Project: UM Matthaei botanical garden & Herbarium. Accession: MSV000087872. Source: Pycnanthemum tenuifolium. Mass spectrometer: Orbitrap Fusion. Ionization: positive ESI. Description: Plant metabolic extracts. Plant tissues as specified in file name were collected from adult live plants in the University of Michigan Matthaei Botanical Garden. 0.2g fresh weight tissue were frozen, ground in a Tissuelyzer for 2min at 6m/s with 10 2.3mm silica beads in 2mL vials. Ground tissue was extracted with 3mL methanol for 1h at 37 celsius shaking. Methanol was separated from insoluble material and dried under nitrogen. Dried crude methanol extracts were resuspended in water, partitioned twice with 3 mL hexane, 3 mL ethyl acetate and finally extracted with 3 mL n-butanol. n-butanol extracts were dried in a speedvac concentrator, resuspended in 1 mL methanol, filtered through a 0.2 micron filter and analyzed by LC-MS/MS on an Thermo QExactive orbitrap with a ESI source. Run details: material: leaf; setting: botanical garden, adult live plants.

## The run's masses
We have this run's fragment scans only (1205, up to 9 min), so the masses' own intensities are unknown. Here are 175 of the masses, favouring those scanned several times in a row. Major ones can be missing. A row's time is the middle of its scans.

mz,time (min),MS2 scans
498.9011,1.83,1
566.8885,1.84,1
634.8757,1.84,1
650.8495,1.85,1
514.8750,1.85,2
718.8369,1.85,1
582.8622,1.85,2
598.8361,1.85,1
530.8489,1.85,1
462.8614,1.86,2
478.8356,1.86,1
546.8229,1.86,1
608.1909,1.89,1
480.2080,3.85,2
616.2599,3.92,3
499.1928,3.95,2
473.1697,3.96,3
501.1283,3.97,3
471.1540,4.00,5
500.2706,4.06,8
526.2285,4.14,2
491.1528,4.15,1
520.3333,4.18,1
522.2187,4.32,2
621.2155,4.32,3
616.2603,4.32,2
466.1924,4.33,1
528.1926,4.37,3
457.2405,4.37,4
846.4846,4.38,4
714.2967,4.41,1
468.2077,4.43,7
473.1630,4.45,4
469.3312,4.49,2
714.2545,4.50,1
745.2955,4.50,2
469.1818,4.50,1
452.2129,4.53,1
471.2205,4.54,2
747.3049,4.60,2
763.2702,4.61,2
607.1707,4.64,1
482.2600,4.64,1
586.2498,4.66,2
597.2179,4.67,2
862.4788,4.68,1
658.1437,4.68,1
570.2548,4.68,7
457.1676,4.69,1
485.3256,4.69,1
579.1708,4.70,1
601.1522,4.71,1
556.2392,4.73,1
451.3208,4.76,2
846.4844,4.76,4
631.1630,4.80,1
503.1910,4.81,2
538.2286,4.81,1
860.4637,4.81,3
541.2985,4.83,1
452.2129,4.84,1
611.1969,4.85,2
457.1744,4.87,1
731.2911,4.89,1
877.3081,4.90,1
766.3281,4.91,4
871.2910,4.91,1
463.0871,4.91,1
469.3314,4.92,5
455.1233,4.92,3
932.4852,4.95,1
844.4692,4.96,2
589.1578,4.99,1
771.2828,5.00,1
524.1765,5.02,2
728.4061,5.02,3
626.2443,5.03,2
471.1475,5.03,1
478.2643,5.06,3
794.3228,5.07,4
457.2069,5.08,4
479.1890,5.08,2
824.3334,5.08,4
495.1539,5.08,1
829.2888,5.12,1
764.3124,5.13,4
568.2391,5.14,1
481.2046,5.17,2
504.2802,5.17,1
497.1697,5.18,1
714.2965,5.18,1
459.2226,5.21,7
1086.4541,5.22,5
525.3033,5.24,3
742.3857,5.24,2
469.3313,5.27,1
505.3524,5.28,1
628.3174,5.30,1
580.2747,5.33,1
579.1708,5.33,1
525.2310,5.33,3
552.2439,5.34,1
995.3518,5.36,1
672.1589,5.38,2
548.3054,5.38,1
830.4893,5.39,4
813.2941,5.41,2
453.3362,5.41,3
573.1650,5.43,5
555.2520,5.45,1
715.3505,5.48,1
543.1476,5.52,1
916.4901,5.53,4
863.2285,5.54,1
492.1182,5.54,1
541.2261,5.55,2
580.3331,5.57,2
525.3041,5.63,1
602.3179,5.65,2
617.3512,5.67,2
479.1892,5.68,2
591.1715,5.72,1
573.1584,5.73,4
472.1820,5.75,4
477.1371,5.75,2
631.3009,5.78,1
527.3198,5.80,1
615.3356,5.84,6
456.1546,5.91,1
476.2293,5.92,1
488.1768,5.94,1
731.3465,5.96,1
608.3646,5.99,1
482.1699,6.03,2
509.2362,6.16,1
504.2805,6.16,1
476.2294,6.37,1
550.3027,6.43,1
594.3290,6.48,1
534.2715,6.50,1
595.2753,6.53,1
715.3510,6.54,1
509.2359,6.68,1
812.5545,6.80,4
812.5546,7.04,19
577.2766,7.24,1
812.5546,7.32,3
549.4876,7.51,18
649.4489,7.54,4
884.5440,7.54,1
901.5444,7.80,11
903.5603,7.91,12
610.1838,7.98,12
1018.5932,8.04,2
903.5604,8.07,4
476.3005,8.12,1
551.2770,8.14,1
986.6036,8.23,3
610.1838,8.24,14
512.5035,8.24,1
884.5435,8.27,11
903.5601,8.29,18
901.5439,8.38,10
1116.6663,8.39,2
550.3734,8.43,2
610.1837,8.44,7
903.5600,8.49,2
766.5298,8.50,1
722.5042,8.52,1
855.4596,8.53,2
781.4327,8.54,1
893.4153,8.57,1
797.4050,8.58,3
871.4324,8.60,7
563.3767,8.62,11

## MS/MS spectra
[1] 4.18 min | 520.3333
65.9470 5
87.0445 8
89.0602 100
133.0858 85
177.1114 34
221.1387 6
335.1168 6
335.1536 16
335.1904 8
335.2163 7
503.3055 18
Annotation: [M+NH4]+ of C22H46O12: undecaethylene glycol, OCCOCCOCCOCCOCCOCCOCCOCCOCCOCCOCCO.
Candidates for C22H46O12 [M+NH4]+, with the chance of each: undecaethylene glycol, OCCOCCOCCOCCOCCOCCOCCOCCOCCOCCOCCO: 0.94 | not listed: 0.06
Fragment ions: 503.3055: C22H47O12+ loss of NH3 | 221.1387: C10H21O5+ (*CCOCCOCCOCCOCCO) | 177.1114: C8H17O4+ (*CCOCCOCCOCCO) | 133.0858: C6H13O3+ (*CCOCCOCCO) | 89.0602: C4H9O2+ (*CCOCCO) | 87.0445: C4H7O2+

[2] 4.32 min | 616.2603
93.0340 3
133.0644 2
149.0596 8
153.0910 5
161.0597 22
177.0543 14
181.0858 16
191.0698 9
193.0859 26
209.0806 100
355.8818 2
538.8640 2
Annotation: Tentatively COc1cc(C=CCO)cc(OC)c1OC(CO)C(O)c1cc(OC)c(OC2OC(CO)C(O)C(O)C2O)c(OC)c1 or a related isomer (C28H38O14, [M+NH4]+). Class: Lignan glycosides.
Candidates for C28H38O14 [M+NH4]+, with the chance of each: COc1cc(C=CCO)cc(OC)c1OC(CO)C(O)c1cc(OC)c(OC2OC(CO)C(O)C(O)C2O)c(OC)c1: 0.11 | COc1cc(C(O)C(COC2OC(CO)C(O)C(O)C2O)Oc2c(OC)cc(C=CCO)cc2OC)cc(OC)c1O: 0.09 | COc1cc(C(O)C(CO)Oc2c(OC)cc(C=CCOC3OC(CO)C(O)C(O)C3O)cc2OC)cc(OC)c1O: 0.04 | COc1cc(C(O)C(COC2C(O)OC(CO)C(O)C2O)Oc2c(OC)cc(C=CCO)cc2OC)cc(OC)c1O: 0.03 | not listed: 0.73
Fragment ions: 209.0806: C11H13O4+ | 193.0859: C11H13O3+ | 191.0698: C11H11O3+ | 181.0858: C10H13O3+ | 177.0543: C10H9O3+ | 161.0597: C10H9O2+ | 153.0910: C9H13O2+ | 149.0596: C9H9O2+

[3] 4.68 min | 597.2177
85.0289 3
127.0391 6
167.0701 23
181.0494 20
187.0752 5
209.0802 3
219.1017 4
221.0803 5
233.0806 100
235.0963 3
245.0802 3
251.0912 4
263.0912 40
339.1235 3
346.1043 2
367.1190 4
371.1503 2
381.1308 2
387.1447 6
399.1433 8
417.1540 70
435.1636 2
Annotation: Tentatively COc1cc(C(=O)C2COC(c3cc(OC)c(OC4OC(CO)C(O)C(O)C4O)c(OC)c3)C2CO)cc(OC)c1O or a related isomer (C28H36O14, [M+H]+).
Fragment ions: 417.1540: C22H25O8+ | 399.1433: C22H23O7+ | 387.1447: C21H23O7+ | 263.0912: C14H15O5+ | 233.0806: C13H13O4+ | 221.0803: C12H13O4+ | 219.1017: C13H15O3+ | 187.0752: C12H11O2+ | 181.0494: C9H9O4+ | 167.0701: C9H11O3+ | 127.0391: C6H7O3+

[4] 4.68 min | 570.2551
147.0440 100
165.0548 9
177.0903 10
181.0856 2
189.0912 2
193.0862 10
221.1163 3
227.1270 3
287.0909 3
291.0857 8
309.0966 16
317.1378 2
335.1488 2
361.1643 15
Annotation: Ion C27H40NO12+, likely [M+NH4]+ of C27H36O12; structure open.
Fragment ions: 361.1643: C20H25O6+ | 309.0966: C15H17O7+ | 291.0857: C15H15O6+ | 193.0862: C11H13O3+ | 177.0903: C11H13O2+ | 165.0548: C9H9O3+ | 147.0440: C9H7O2+

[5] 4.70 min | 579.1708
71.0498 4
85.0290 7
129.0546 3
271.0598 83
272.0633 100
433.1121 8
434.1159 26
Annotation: Tentatively Isorhoifolin, CC1OC(OCC2OC(Oc3cc(O)c4c(=O)cc(-c5ccc(O)cc5)oc4c3)C(O)C(O)C2O)C(O)C(O)C1O or a related isomer (C27H30O14, [M+H]+).
Fragment ions: 433.1121: C21H21O10+ | 271.0598: C15H11O5+ | 85.0290: C4H5O2+ | 71.0498: C4H7O+

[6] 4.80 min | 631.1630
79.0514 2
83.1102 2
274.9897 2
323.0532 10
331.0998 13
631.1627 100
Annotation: Tentatively Nitensoside A, COc1cc2oc(-c3ccc(O)cc3)cc(=O)c2c(O)c1OC1OC(COC2OC(C)C(O)C(O)C2O)C(O)C(O)C1O or a related isomer (C28H32O15, [M+Na]+).
Fragment ions: 631.1627: C28H32NaO15+ precursor | 331.0998: C12H20NaO9+ | 323.0532: C16H12NaO6+

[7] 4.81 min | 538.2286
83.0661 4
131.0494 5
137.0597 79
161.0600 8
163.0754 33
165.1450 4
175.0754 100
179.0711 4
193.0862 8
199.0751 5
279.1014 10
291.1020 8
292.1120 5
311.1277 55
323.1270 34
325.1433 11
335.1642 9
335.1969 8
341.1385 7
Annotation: Tentatively COc1cc(C2Oc3c(OC)cc(C=CCO)cc3C2COC2OC(CO)C(O)C(O)C2O)ccc1O or a related isomer (C26H32O11, [M+NH4]+).
Fragment ions: 341.1385: C20H21O5+ | 325.1433: C20H21O4+ | 311.1277: C19H19O4+ | 292.1120: C22H14N+ | 291.1020: C19H15O3+ | 279.1014: C18H15O3+ | 199.0751: C13H11O2+ | 193.0862: C11H13O3+ | 179.0711: C10H11O3+ | 175.0754: C11H11O2+ | 163.0754: C10H11O2+ | 161.0600: C10H9O2+ | 137.0597: C8H9O2+ | 131.0494: C9H7O+

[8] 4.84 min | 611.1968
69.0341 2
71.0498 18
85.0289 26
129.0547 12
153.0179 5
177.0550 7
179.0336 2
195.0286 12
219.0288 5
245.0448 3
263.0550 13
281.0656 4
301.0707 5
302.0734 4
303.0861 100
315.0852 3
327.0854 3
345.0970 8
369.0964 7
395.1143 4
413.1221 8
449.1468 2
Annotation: Neohesperidin, COc1ccc(C2CC(=O)c3c(O)cc(OC4OC(CO)C(O)C(O)C4OC4OC(C)C(O)C(O)C4O)cc3O2)cc1O or a close isomer (C28H34O15, [M+H]+).
Fragment ions: 413.1221: C22H21O8+ | 369.0964: C20H17O7+ | 345.0970: C18H17O7+ | 303.0861: C16H15O6+ | 301.0707: C16H13O6+ | 263.0550: C13H11O6+ | 219.0288: C11H7O5+ | 195.0286: C9H7O5+ | 177.0550: C10H9O3+ | 153.0179: C7H5O4+ | 129.0547: C6H9O3+ | 85.0289: C4H5O2+ | 71.0498: C4H7O+

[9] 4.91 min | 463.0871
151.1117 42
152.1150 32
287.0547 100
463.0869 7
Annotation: Tentatively Luteolin 7-glucuronide, O=C(O)C1OC(Oc2cc(O)c3c(=O)cc(-c4ccc(O)c(O)c4)oc3c2)C(O)C(O)C1O or a related isomer (C21H18O12, [M+H]+).
Fragment ions: 463.0869: C21H19O12+ precursor | 287.0547: C15H11O6+

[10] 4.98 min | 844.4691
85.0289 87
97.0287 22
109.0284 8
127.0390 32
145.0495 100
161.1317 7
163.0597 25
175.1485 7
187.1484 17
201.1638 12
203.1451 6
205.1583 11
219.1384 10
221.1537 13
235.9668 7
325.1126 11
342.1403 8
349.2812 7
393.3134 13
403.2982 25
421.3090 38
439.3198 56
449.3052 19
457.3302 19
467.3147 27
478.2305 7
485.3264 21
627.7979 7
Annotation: C42H66O16, [M+NH4]+: CC1CCC2(C(=O)OC3OC(COC4OC(CO)C(O)C(O)C4O)C(O)C(O)C3O)CCC3(C)C(=CCC4C5(C)CCC(O)C(C)(C(=O)O)C5CCC43C)C2C1(C)O or an isomer (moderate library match).
Fragment ions: 485.3264: C30H45O5+ | 467.3147: C30H43O4+ | 457.3302: C29H45O4+ | 449.3052: C30H41O3+ | 439.3198: C29H43O3+ | 421.3090: C29H41O2+ | 342.1403: C12H24NO10+ | 325.1126: C12H21O10+ | 221.1537: C14H21O2+ | 163.0597: C6H11O5+ | 145.0495: C6H9O4+ | 127.0390: C6H7O3+ | 97.0287: C5H5O2+ | 85.0289: C4H5O2+

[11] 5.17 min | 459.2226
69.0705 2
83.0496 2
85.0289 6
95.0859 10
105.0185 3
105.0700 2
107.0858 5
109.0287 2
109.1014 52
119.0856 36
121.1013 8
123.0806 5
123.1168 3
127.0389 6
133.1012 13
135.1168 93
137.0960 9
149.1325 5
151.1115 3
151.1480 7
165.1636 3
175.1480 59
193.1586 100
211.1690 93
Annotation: Tentatively CC1=CC(=O)CC(C)(C)C1CCC(C)OC1OC(COC(=O)CC(=O)O)C(O)C(O)C1O or a related isomer (C22H34O10, [M+H]+).
Fragment ions: 211.1690: C13H23O2+ | 193.1586: C13H21O+ | 175.1480: C13H19+ | 151.1480: C11H19+ | 149.1325: C11H17+ | 137.0960: C9H13O+ | 135.1168: C10H15+ | 133.1012: C10H13+ | 127.0389: C6H7O3+ | 123.0806: C8H11O+ | 121.1013: C9H13+ | 119.0856: C9H11+ | 109.1014: C8H13+ | 107.0858: C8H11+ | 95.0859: C7H11+ | 85.0289: C4H5O2+

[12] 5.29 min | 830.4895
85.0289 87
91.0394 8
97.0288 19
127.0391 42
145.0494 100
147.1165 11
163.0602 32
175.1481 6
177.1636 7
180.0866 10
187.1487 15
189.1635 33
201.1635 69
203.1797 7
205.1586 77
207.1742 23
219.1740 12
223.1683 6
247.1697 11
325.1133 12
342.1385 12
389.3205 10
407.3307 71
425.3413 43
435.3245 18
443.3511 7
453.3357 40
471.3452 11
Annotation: Tentatively CC1(C)CCC2(C(=O)OC3OC(CO)C(O)C(O)C3OC3OC(CO)C(O)C(O)C3O)CCC3(C)C(=CCC4C5(C)CC(O)C(O)C(C)(C)C5CCC43C)C2C1O or a related isomer (C42H68O15, [M+NH4]+). Class: Prenol lipids.
Candidates for C42H68O15 [M+NH4]+, with the chance of each: CC1(C)CCC2(C(=O)OC3OC(CO)C(O)C(O)C3OC3OC(CO)C(O)C(O)C3O)CCC3(C)C(=CCC4C5(C)CC(O)C(O)C(C)(C)C5CCC43C)C2C1O: 0.33 | CC1(C)CCC2(C(=O)OC3OC(COC4OC(CO)C(O)C(O)C4O)C(O)C(O)C3O)CCC3(C)C(=CCC4C5(C)CC(O)C(O)C(C)(C)C5CCC43C)C2C1O: 0.03 | not listed: 0.64
Fragment ions: 471.3452: C30H47O4+ | 453.3357: C30H45O3+ | 443.3511: C29H47O3+ | 435.3245: C30H43O2+ | 425.3413: C29H45O2+ | 407.3307: C29H43O+ | 389.3205: C29H41+ | 342.1385: C12H24NO10+ | 325.1133: C12H21O10+ | 247.1697: C16H23O2+ | 219.1740: C15H23O+ | 207.1742: C14H23O+ | 205.1586: C14H21O+ | 203.1797: C15H23+ | 201.1635: C15H21+ | 189.1635: C14H21+ | 187.1487: C14H19+ | 180.0866: C6H14NO5+ | 177.1636: C13H21+ | 175.1481: C13H19+ | 163.0602: C6H11O5+ | 147.1165: C11H15+ | 145.0494: C6H9O4+ | 127.0391: C6H7O3+ | 97.0288: C5H5O2+ | 91.0394: C3H7O3+ | 85.0289: C4H5O2+

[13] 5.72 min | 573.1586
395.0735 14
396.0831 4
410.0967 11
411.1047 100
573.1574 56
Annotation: Tentatively COc1ccc(-c2oc3c(OC)c(OC)cc(OC)c3c(=O)c2OC2OC(CO)C(O)C(O)C2O)cc1OC or a related isomer (C26H30O13, [M+Na]+). Class: Flavonoids.
Fragment ions: 573.1574: C26H30NaO13+ precursor | 411.1047: C20H20NaO8+ | 410.0967: C20H19NaO8+• | 395.0735: C19H16NaO8+

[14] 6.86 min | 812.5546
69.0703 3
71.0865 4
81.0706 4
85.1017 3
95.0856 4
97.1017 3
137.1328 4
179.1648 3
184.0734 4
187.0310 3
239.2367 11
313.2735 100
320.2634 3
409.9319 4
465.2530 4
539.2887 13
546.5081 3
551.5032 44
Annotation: Lipid: SQDG 16:0_16:0 (C41H78O12S, [M+NH4]+).
Fragment ions: 551.5032: C35H67O4+ | 539.2887: C25H47O10S+ | 313.2735: C19H37O3+ | 239.2367: C16H31O+ | 137.1328: C10H17+ | 95.0856: C7H11+ | 81.0706: C6H9+

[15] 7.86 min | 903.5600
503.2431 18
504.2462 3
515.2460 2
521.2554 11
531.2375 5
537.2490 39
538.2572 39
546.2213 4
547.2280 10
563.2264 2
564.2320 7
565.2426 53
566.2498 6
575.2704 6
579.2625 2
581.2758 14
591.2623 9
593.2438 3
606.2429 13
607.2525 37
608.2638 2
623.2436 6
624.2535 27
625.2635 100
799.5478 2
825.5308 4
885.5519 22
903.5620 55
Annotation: Tentatively C=Cc1c(C)c2cc3nc(c4c5nc(cc6[nH]c(cc1[nH]2)c(C)c6CC)C(C)=C5C(=O)OC4(O)C(=O)OC)C(CCC(=O)OCC=C(C)CCCC(C)CCCC(C)CCCC(C)C)C3C or a related isomer (C55H74N4O7, [M+H]+).
Fragment ions: 903.5620: C55H75N4O7+ precursor | 885.5519: C55H73N4O6+ loss of H2O | 625.2635: C35H37N4O7+ | 607.2525: C35H35N4O6+ | 591.2623: C35H35N4O5+ | 581.2758: C34H37N4O5+ | 565.2426: C33H33N4O5+ | 537.2490: C32H33N4O4+

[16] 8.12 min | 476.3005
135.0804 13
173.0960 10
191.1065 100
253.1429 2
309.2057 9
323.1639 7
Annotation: [M+NH4]+ of C27H38O6, probably CCCCOCCOCC(O)COc1ccc(C(C)(C)c2ccc(OCC3CO3)cc2)cc1. Class: Benzene and substituted derivatives.
Candidates for C27H38O6 [M+NH4]+, with the chance of each: CCCCOCCOCC(O)COc1ccc(C(C)(C)c2ccc(OCC3CO3)cc2)cc1: 0.78 | not listed: 0.22
Fragment ions: 309.2057: C18H29O4+ (*C(C)(C)c1ccc(OCC(O)COCCOCCCC)cc1) | 191.1065: C12H15O2+ (*C(C)(C)c1ccc(OCC2CO2)cc1) | 173.0960: C12H13O+ | 135.0804: C9H11O+

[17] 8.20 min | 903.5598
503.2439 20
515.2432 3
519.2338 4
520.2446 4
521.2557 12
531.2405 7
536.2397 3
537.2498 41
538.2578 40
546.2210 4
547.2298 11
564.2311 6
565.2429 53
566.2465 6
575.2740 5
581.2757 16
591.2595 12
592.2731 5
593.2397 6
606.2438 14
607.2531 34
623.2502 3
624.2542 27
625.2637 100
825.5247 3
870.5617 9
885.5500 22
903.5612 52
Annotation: Tentatively C=Cc1c(C)c2cc3nc(c4c5nc(cc6[nH]c(cc1[nH]2)c(C)c6CC)C(C)=C5C(=O)OC4(O)C(=O)OC)C(CCC(=O)OCC=C(C)CCCC(C)CCCC(C)CCCC(C)C)C3C or a related isomer (C55H74N4O7, [M+H]+). Class: Tetrapyrroles and derivatives.
Fragment ions: 903.5612: C55H75N4O7+ precursor | 885.5500: C55H73N4O6+ loss of H2O | 625.2637: C35H37N4O7+ | 607.2531: C35H35N4O6+ | 593.2397: C34H33N4O6+ | 592.2731: C37H38NO6+ | 591.2595: C35H35N4O5+ | 581.2757: C34H37N4O5+ | 575.2740: C33H39N2O7+ | 565.2429: C33H33N4O5+ | 547.2298: C30H33N3O7+• | 537.2498: C32H33N4O4+

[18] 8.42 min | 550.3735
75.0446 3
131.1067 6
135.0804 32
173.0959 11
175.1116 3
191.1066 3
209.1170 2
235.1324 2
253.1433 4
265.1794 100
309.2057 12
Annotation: [M+NH4]+ of C31H48O7; best candidate, uncertain: CCCCOCCOCC(O)COc1ccc(C(C)(C)c2ccc(OCC(O)COCCCC)cc2)cc1.
Candidates for C31H48O7 [M+NH4]+, with the chance of each: CCCCOCCOCC(O)COc1ccc(C(C)(C)c2ccc(OCC(O)COCCCC)cc2)cc1: 0.65 | CC(C)COCCOCC(O)COc1ccc(C(C)(C)c2ccc(OCC(O)COCC(C)C)cc2)cc1 (in silico): 0.03 | not listed: 0.32
Fragment ions: 309.2057: C18H29O4+ | 265.1794: C16H25O3+ | 253.1433: C14H21O4+ | 173.0959: C12H13O+ | 135.0804: C9H11O+ | 131.1067: C7H15O2+

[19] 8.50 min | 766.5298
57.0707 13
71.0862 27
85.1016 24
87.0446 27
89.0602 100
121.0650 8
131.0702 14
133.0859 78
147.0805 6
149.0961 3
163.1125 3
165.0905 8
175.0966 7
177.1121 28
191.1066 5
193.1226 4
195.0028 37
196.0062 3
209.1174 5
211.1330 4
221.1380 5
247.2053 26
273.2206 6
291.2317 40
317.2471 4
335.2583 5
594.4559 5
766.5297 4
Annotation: Tentatively CCCCCCCCCc1ccc(OCCOCCOCCOCCOCCOCCOCCOCCOCCOCCOCCOCCO)cc1 or a related isomer (C39H72O13, [M+NH4]+).
Candidates for C39H72O13 [M+NH4]+, with the chance of each: CCCCCCCCCc1ccc(OCCOCCOCCOCCOCCOCCOCCOCCOCCOCCOCCOCCO)cc1: 0.33 | CCCCCCC(C)(C)c1ccc(OCCOCCOCCOCCOCCOCCOCCOCCOCCOCCOCCOCCO)cc1: 0.04 | not listed: 0.63
Fragment ions: 766.5297: C39H76NO13+ precursor | 594.4559: C31H64NO9+ | 335.2583: C21H35O3+ | 317.2471: C21H33O2+ | 291.2317: C19H31O2+ | 273.2206: C19H29O+ | 247.2053: C17H27O+ | 221.1380: C10H21O5+ | 211.1330: C12H19O3+ | 209.1174: C12H17O3+ | 191.1066: C12H15O2+ | 177.1121: C8H17O4+ | 175.0966: C8H15O4+ | 165.0905: C10H13O2+ | 147.0805: C10H11O+ | 133.0859: C6H13O3+ | 131.0702: C6H11O3+ | 121.0650: C8H9O+ | 89.0602: C4H9O2+ | 87.0446: C4H7O2+ | 85.1016: C6H13+ | 71.0862: C5H11+ | 57.0707: C4H9+

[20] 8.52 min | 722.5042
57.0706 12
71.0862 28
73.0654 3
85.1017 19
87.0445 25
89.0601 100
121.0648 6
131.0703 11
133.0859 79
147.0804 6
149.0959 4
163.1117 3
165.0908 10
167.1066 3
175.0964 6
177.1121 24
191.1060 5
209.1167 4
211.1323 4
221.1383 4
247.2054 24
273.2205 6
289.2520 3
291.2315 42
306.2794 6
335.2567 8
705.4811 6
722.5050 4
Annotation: Tentatively CCCCCCCCCc1ccc(OCCOCCOCCOCCOCCOCCOCCOCCOCCOCCOCCO)cc1 or a related isomer (C37H68O12, [M+NH4]+).
Candidates for C37H68O12 [M+NH4]+, with the chance of each: CCCCCCCCCc1ccc(OCCOCCOCCOCCOCCOCCOCCOCCOCCOCCOCCO)cc1: 0.37 | CCCCCCC(C)(C)c1ccc(OCCOCCOCCOCCOCCOCCOCCOCCOCCOCCOCCO)cc1: 0.11 | CCC(C)CCC(CC)c1ccc(OCCOCCOCCOCCOCCOCCOCCOCCOCCOCCOCCO)cc1: 0.06 | not listed: 0.46
Fragment ions: 722.5050: C37H72NO12+ precursor | 705.4811: C37H69O12+ loss of NH3 | 335.2567: C21H35O3+ | 306.2794: C20H36NO+ | 291.2315: C19H31O2+ | 273.2205: C19H29O+ | 247.2054: C17H27O+ | 211.1323: C12H19O3+ | 209.1167: C12H17O3+ | 191.1060: C12H15O2+ | 177.1121: C8H17O4+ | 175.0964: C8H15O4+ | 165.0908: C10H13O2+ | 147.0804: C10H11O+ | 133.0859: C6H13O3+ | 131.0703: C6H11O3+ | 121.0648: C8H9O+ | 89.0601: C4H9O2+ | 87.0445: C4H7O2+ | 85.1017: C6H13+ | 71.0862: C5H11+ | 57.0706: C4H9+

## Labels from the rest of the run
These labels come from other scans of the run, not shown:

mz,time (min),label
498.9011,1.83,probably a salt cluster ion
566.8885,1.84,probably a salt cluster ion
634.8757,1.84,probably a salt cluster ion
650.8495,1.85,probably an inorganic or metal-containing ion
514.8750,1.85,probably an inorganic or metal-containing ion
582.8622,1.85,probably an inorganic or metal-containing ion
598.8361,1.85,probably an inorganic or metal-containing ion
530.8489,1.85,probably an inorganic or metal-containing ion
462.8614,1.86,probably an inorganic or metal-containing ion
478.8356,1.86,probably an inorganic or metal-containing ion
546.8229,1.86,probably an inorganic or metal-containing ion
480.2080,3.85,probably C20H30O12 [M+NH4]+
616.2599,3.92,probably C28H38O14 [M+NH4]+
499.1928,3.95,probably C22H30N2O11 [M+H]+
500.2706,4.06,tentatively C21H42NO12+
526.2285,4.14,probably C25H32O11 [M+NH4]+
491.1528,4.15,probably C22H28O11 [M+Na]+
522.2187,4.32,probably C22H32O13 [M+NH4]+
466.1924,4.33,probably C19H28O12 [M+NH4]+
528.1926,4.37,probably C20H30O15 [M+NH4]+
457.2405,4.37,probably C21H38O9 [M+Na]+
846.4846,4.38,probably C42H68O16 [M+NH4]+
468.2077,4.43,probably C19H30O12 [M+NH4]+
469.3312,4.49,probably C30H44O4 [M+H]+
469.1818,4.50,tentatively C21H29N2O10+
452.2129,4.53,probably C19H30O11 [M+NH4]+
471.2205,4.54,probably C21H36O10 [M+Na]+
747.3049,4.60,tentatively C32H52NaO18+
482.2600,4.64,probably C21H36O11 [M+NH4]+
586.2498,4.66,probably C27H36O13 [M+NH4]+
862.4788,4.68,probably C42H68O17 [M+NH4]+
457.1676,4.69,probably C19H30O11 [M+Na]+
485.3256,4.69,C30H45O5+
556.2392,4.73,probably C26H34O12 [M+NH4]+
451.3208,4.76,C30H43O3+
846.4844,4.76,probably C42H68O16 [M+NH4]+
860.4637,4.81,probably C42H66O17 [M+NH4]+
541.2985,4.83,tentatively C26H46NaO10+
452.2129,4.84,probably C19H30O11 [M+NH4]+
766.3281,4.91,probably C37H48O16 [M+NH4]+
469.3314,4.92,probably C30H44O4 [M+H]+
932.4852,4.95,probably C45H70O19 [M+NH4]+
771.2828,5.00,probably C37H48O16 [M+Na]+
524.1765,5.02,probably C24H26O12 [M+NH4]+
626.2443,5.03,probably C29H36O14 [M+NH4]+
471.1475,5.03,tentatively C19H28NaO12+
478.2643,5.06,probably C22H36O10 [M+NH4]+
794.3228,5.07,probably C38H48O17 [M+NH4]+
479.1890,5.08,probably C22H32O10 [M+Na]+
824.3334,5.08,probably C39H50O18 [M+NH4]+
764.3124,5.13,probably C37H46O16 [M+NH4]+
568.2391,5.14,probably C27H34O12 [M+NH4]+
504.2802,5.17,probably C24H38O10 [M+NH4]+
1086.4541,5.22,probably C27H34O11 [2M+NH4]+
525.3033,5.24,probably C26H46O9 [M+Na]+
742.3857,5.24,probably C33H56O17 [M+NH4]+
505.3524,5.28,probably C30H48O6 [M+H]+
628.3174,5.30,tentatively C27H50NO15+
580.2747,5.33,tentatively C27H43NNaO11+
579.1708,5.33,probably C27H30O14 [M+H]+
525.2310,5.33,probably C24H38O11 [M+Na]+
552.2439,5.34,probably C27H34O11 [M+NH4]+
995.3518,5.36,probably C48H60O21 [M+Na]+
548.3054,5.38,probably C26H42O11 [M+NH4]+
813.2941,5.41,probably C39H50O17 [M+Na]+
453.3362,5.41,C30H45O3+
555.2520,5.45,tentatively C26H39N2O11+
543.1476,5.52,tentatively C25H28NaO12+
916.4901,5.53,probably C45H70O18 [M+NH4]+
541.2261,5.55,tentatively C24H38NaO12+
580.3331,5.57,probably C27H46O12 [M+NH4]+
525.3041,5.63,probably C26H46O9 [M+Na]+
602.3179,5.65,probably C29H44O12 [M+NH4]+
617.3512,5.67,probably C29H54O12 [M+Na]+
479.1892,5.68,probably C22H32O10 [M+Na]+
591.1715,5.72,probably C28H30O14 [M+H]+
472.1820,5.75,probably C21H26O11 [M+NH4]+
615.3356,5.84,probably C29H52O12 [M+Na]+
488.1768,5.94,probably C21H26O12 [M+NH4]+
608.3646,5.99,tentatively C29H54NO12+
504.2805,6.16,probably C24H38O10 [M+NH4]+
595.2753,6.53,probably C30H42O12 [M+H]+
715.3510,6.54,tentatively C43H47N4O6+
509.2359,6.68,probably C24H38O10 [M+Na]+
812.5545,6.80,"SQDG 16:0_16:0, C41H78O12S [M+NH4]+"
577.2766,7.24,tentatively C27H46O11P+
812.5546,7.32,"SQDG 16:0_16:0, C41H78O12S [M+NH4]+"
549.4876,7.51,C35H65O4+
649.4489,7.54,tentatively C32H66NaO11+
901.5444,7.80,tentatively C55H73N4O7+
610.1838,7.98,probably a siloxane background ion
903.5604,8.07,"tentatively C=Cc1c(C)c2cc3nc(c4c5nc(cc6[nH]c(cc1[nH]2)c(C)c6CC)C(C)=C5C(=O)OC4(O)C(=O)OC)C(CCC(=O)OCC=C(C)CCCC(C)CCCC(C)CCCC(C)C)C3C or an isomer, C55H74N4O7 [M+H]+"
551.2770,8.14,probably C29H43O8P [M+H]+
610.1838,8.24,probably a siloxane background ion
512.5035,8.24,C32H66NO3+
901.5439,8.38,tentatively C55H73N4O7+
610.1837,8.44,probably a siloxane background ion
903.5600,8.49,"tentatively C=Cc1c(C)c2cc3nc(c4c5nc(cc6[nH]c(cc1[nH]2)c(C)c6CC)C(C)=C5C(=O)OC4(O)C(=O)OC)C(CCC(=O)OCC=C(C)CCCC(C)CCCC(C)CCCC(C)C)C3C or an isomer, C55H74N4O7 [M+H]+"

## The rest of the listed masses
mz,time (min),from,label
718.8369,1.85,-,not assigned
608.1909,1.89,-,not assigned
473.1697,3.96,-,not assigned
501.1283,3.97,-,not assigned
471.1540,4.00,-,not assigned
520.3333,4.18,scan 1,"undecaethylene glycol, C22H46O12 [M+NH4]+, usually a lab contaminant"
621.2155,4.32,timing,probably [M+Na]+ of the molecule that gives 616.2603 (C28H38O14)
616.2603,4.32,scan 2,"tentatively COc1cc(C=CCO)cc(OC)c1OC(CO)C(O)c1cc(OC)c(OC2OC(CO)C(O)C(O)C2O)c(OC)c1 or an isomer, C28H38O14 [M+NH4]+"
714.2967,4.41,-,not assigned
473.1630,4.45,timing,probably [M+Na]+ of the molecule that gives 468.2077 (C19H30O12)
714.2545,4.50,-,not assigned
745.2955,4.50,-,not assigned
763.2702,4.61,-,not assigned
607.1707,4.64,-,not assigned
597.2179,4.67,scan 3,"tentatively COc1cc(C(=O)C2COC(c3cc(OC)c(OC4OC(CO)C(O)C(O)C4O)c(OC)c3)C2CO)cc(OC)c1O or an isomer, C28H36O14 [M+H]+"
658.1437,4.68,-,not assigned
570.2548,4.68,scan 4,probably C27H36O12 [M+NH4]+
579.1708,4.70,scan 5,"tentatively Isorhoifolin or an isomer, C27H30O14 [M+H]+"
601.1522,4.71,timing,probably [M+Na]+ of the molecule that gives 579.1708 (tentatively Isorhoifolin or an isomer)
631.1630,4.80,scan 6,"tentatively Nitensoside A or an isomer, C28H32O15 [M+Na]+"
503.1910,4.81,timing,probably [M+H-H2O]+ of the molecule that gives 538.2286 (C26H32O11)
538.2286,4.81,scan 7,"tentatively COc1cc(C2Oc3c(OC)cc(C=CCO)cc3C2COC2OC(CO)C(O)C(O)C2O)ccc1O or an isomer, C26H32O11 [M+NH4]+"
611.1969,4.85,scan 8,"Neohesperidin or an isomer, C28H34O15 [M+H]+"
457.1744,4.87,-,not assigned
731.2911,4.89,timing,probably [M+H-H2O]+ of the molecule that gives 766.3281 (C37H48O16)
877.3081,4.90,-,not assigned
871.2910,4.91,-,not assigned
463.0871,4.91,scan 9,"tentatively Luteolin 7-glucuronide or an isomer, C21H18O12 [M+H]+"
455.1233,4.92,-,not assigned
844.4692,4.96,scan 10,"tentatively CC1CCC2(C(=O)OC3OC(COC4OC(CO)C(O)C(O)C4O)C(O)C(O)C3O)CCC3(C)C(=CCC4C5(C)CCC(O)C(C)(C(=O)O)C5CCC43C)C2C1(C)O or an isomer, C42H66O16 [M+NH4]+"
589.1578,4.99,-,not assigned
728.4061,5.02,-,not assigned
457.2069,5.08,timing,probably [M+H]+ of the molecule that gives 479.1890 (C22H32O10)
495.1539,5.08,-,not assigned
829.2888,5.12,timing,probably [M+Na]+ of the molecule that gives 824.3334 (C39H50O18)
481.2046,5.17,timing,probably [M+Na]+ of the molecule that gives 459.2226 (C22H34O10)
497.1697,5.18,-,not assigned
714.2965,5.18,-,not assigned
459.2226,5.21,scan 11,"tentatively CC1=CC(=O)CC(C)(C)C1CCC(C)OC1OC(COC(=O)CC(=O)O)C(O)C(O)C1O or an isomer, C22H34O10 [M+H]+"
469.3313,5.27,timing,probably [M+H-2H2O]+ of the molecule that gives 505.3524 (C30H48O6)
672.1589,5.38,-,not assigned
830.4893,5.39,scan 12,"tentatively CC1(C)CCC2(C(=O)OC3OC(CO)C(O)C(O)C3OC3OC(CO)C(O)C(O)C3O)CCC3(C)C(=CCC4C5(C)CC(O)C(O)C(C)(C)C5CCC43C)C2C1O or an isomer, C42H68O15 [M+NH4]+"
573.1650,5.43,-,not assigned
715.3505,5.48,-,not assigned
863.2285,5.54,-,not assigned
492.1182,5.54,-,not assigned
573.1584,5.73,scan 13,"tentatively COc1ccc(-c2oc3c(OC)c(OC)cc(OC)c3c(=O)c2OC2OC(CO)C(O)C(O)C2O)cc1OC or an isomer, C26H30O13 [M+Na]+"
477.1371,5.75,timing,probably [M+Na]+ of the molecule that gives 472.1820 (C21H26O11)
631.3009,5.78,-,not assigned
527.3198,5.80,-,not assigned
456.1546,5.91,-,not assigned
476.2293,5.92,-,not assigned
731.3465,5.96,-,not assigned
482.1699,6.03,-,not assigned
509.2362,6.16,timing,probably [M+Na]+ of the molecule that gives 504.2805 (C24H38O10)
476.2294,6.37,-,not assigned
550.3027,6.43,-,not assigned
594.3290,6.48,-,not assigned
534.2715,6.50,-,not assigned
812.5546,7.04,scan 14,"SQDG 16:0_16:0, C41H78O12S [M+NH4]+"
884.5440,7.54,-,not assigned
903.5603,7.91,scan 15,"tentatively C=Cc1c(C)c2cc3nc(c4c5nc(cc6[nH]c(cc1[nH]2)c(C)c6CC)C(C)=C5C(=O)OC4(O)C(=O)OC)C(CCC(=O)OCC=C(C)CCCC(C)CCCC(C)CCCC(C)C)C3C or an isomer, C55H74N4O7 [M+H]+"
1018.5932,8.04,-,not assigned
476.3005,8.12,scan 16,"likely CCCCOCCOCC(O)COc1ccc(C(C)(C)c2ccc(OCC3CO3)cc2)cc1, C27H38O6 [M+NH4]+, usually a lab contaminant"
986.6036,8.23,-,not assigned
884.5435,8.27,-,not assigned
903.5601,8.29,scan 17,"tentatively C=Cc1c(C)c2cc3nc(c4c5nc(cc6[nH]c(cc1[nH]2)c(C)c6CC)C(C)=C5C(=O)OC4(O)C(=O)OC)C(CCC(=O)OCC=C(C)CCCC(C)CCCC(C)CCCC(C)C)C3C or an isomer, C55H74N4O7 [M+H]+"
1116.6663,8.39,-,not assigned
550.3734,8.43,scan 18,"tentatively CCCCOCCOCC(O)COc1ccc(C(C)(C)c2ccc(OCC(O)COCCCC)cc2)cc1, C31H48O7 [M+NH4]+, usually a lab contaminant"
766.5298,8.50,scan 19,"tentatively CCCCCCCCCc1ccc(OCCOCCOCCOCCOCCOCCOCCOCCOCCOCCOCCOCCO)cc1 or an isomer, C39H72O13 [M+NH4]+, usually a lab contaminant"
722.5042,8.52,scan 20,"tentatively CCCCCCCCCc1ccc(OCCOCCOCCOCCOCCOCCOCCOCCOCCOCCOCCO)cc1 or an isomer, C37H68O12 [M+NH4]+, usually a lab contaminant"
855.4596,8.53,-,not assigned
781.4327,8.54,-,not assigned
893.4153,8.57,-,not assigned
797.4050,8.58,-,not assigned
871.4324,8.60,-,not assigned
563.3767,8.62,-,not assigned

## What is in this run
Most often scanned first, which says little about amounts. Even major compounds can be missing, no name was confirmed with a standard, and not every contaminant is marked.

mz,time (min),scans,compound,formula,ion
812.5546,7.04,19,SQDG 16:0_16:0,C41H78O12S,[M+NH4]+
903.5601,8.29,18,tentatively C=Cc1c(C)c2cc3nc(c4c5nc(cc6[nH]c(cc1[nH]2)c(C)c6CC)C(C)=C5C(=O)OC4(O)C(=O)OC)C(CCC(=O)OCC=C(C)CCCC(C)CCCC(C)CCCC(C)C)C3C or an isomer,C55H74N4O7,[M+H]+
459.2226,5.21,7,tentatively CC1=CC(=O)CC(C)(C)C1CCC(C)OC1OC(COC(=O)CC(=O)O)C(O)C(O)C1O or an isomer,C22H34O10,[M+H]+
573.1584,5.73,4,tentatively COc1ccc(-c2oc3c(OC)c(OC)cc(OC)c3c(=O)c2OC2OC(CO)C(O)C(O)C2O)cc1OC or an isomer,C26H30O13,[M+Na]+
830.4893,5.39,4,tentatively CC1(C)CCC2(C(=O)OC3OC(CO)C(O)C(O)C3OC3OC(CO)C(O)C(O)C3O)CCC3(C)C(=CCC4C5(C)CC(O)C(O)C(C)(C)C5CCC43C)C2C1O or an isomer,C42H68O15,[M+NH4]+
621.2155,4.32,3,tentatively COc1cc(C=CCO)cc(OC)c1OC(CO)C(O)c1cc(OC)c(OC2OC(CO)C(O)C(O)C2O)c(OC)c1 or an isomer,C28H38O14,probably [M+Na]+
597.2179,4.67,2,tentatively COc1cc(C(=O)C2COC(c3cc(OC)c(OC4OC(CO)C(O)C(O)C4O)c(OC)c3)C2CO)cc(OC)c1O or an isomer,C28H36O14,[M+H]+
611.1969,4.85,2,Neohesperidin or an isomer,C28H34O15,[M+H]+
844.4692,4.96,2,tentatively CC1CCC2(C(=O)OC3OC(COC4OC(CO)C(O)C(O)C4O)C(O)C(O)C3O)CCC3(C)C(=CCC4C5(C)CCC(O)C(C)(C(=O)O)C5CCC43C)C2C1(C)O or an isomer,C42H66O16,[M+NH4]+
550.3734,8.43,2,"tentatively CCCCOCCOCC(O)COc1ccc(C(C)(C)c2ccc(OCC(O)COCCCC)cc2)cc1, usually a lab contaminant",C31H48O7,[M+NH4]+
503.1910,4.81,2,tentatively COc1cc(C2Oc3c(OC)cc(C=CCO)cc3C2COC2OC(CO)C(O)C(O)C2O)ccc1O or an isomer,C26H32O11,probably [M+H-H2O]+
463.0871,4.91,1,tentatively Luteolin 7-glucuronide or an isomer,C21H18O12,[M+H]+
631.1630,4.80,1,tentatively Nitensoside A or an isomer,C28H32O15,[M+Na]+
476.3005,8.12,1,"likely CCCCOCCOCC(O)COc1ccc(C(C)(C)c2ccc(OCC3CO3)cc2)cc1, usually a lab contaminant",C27H38O6,[M+NH4]+
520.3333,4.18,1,"undecaethylene glycol, usually a lab contaminant",C22H46O12,[M+NH4]+
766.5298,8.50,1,"tentatively CCCCCCCCCc1ccc(OCCOCCOCCOCCOCCOCCOCCOCCOCCOCCOCCOCCO)cc1 or an isomer, usually a lab contaminant",C39H72O13,[M+NH4]+
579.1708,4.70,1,tentatively Isorhoifolin or an isomer,C27H30O14,[M+H]+
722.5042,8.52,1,"tentatively CCCCCCCCCc1ccc(OCCOCCOCCOCCOCCOCCOCCOCCOCCOCCOCCO)cc1 or an isomer, usually a lab contaminant",C37H68O12,[M+NH4]+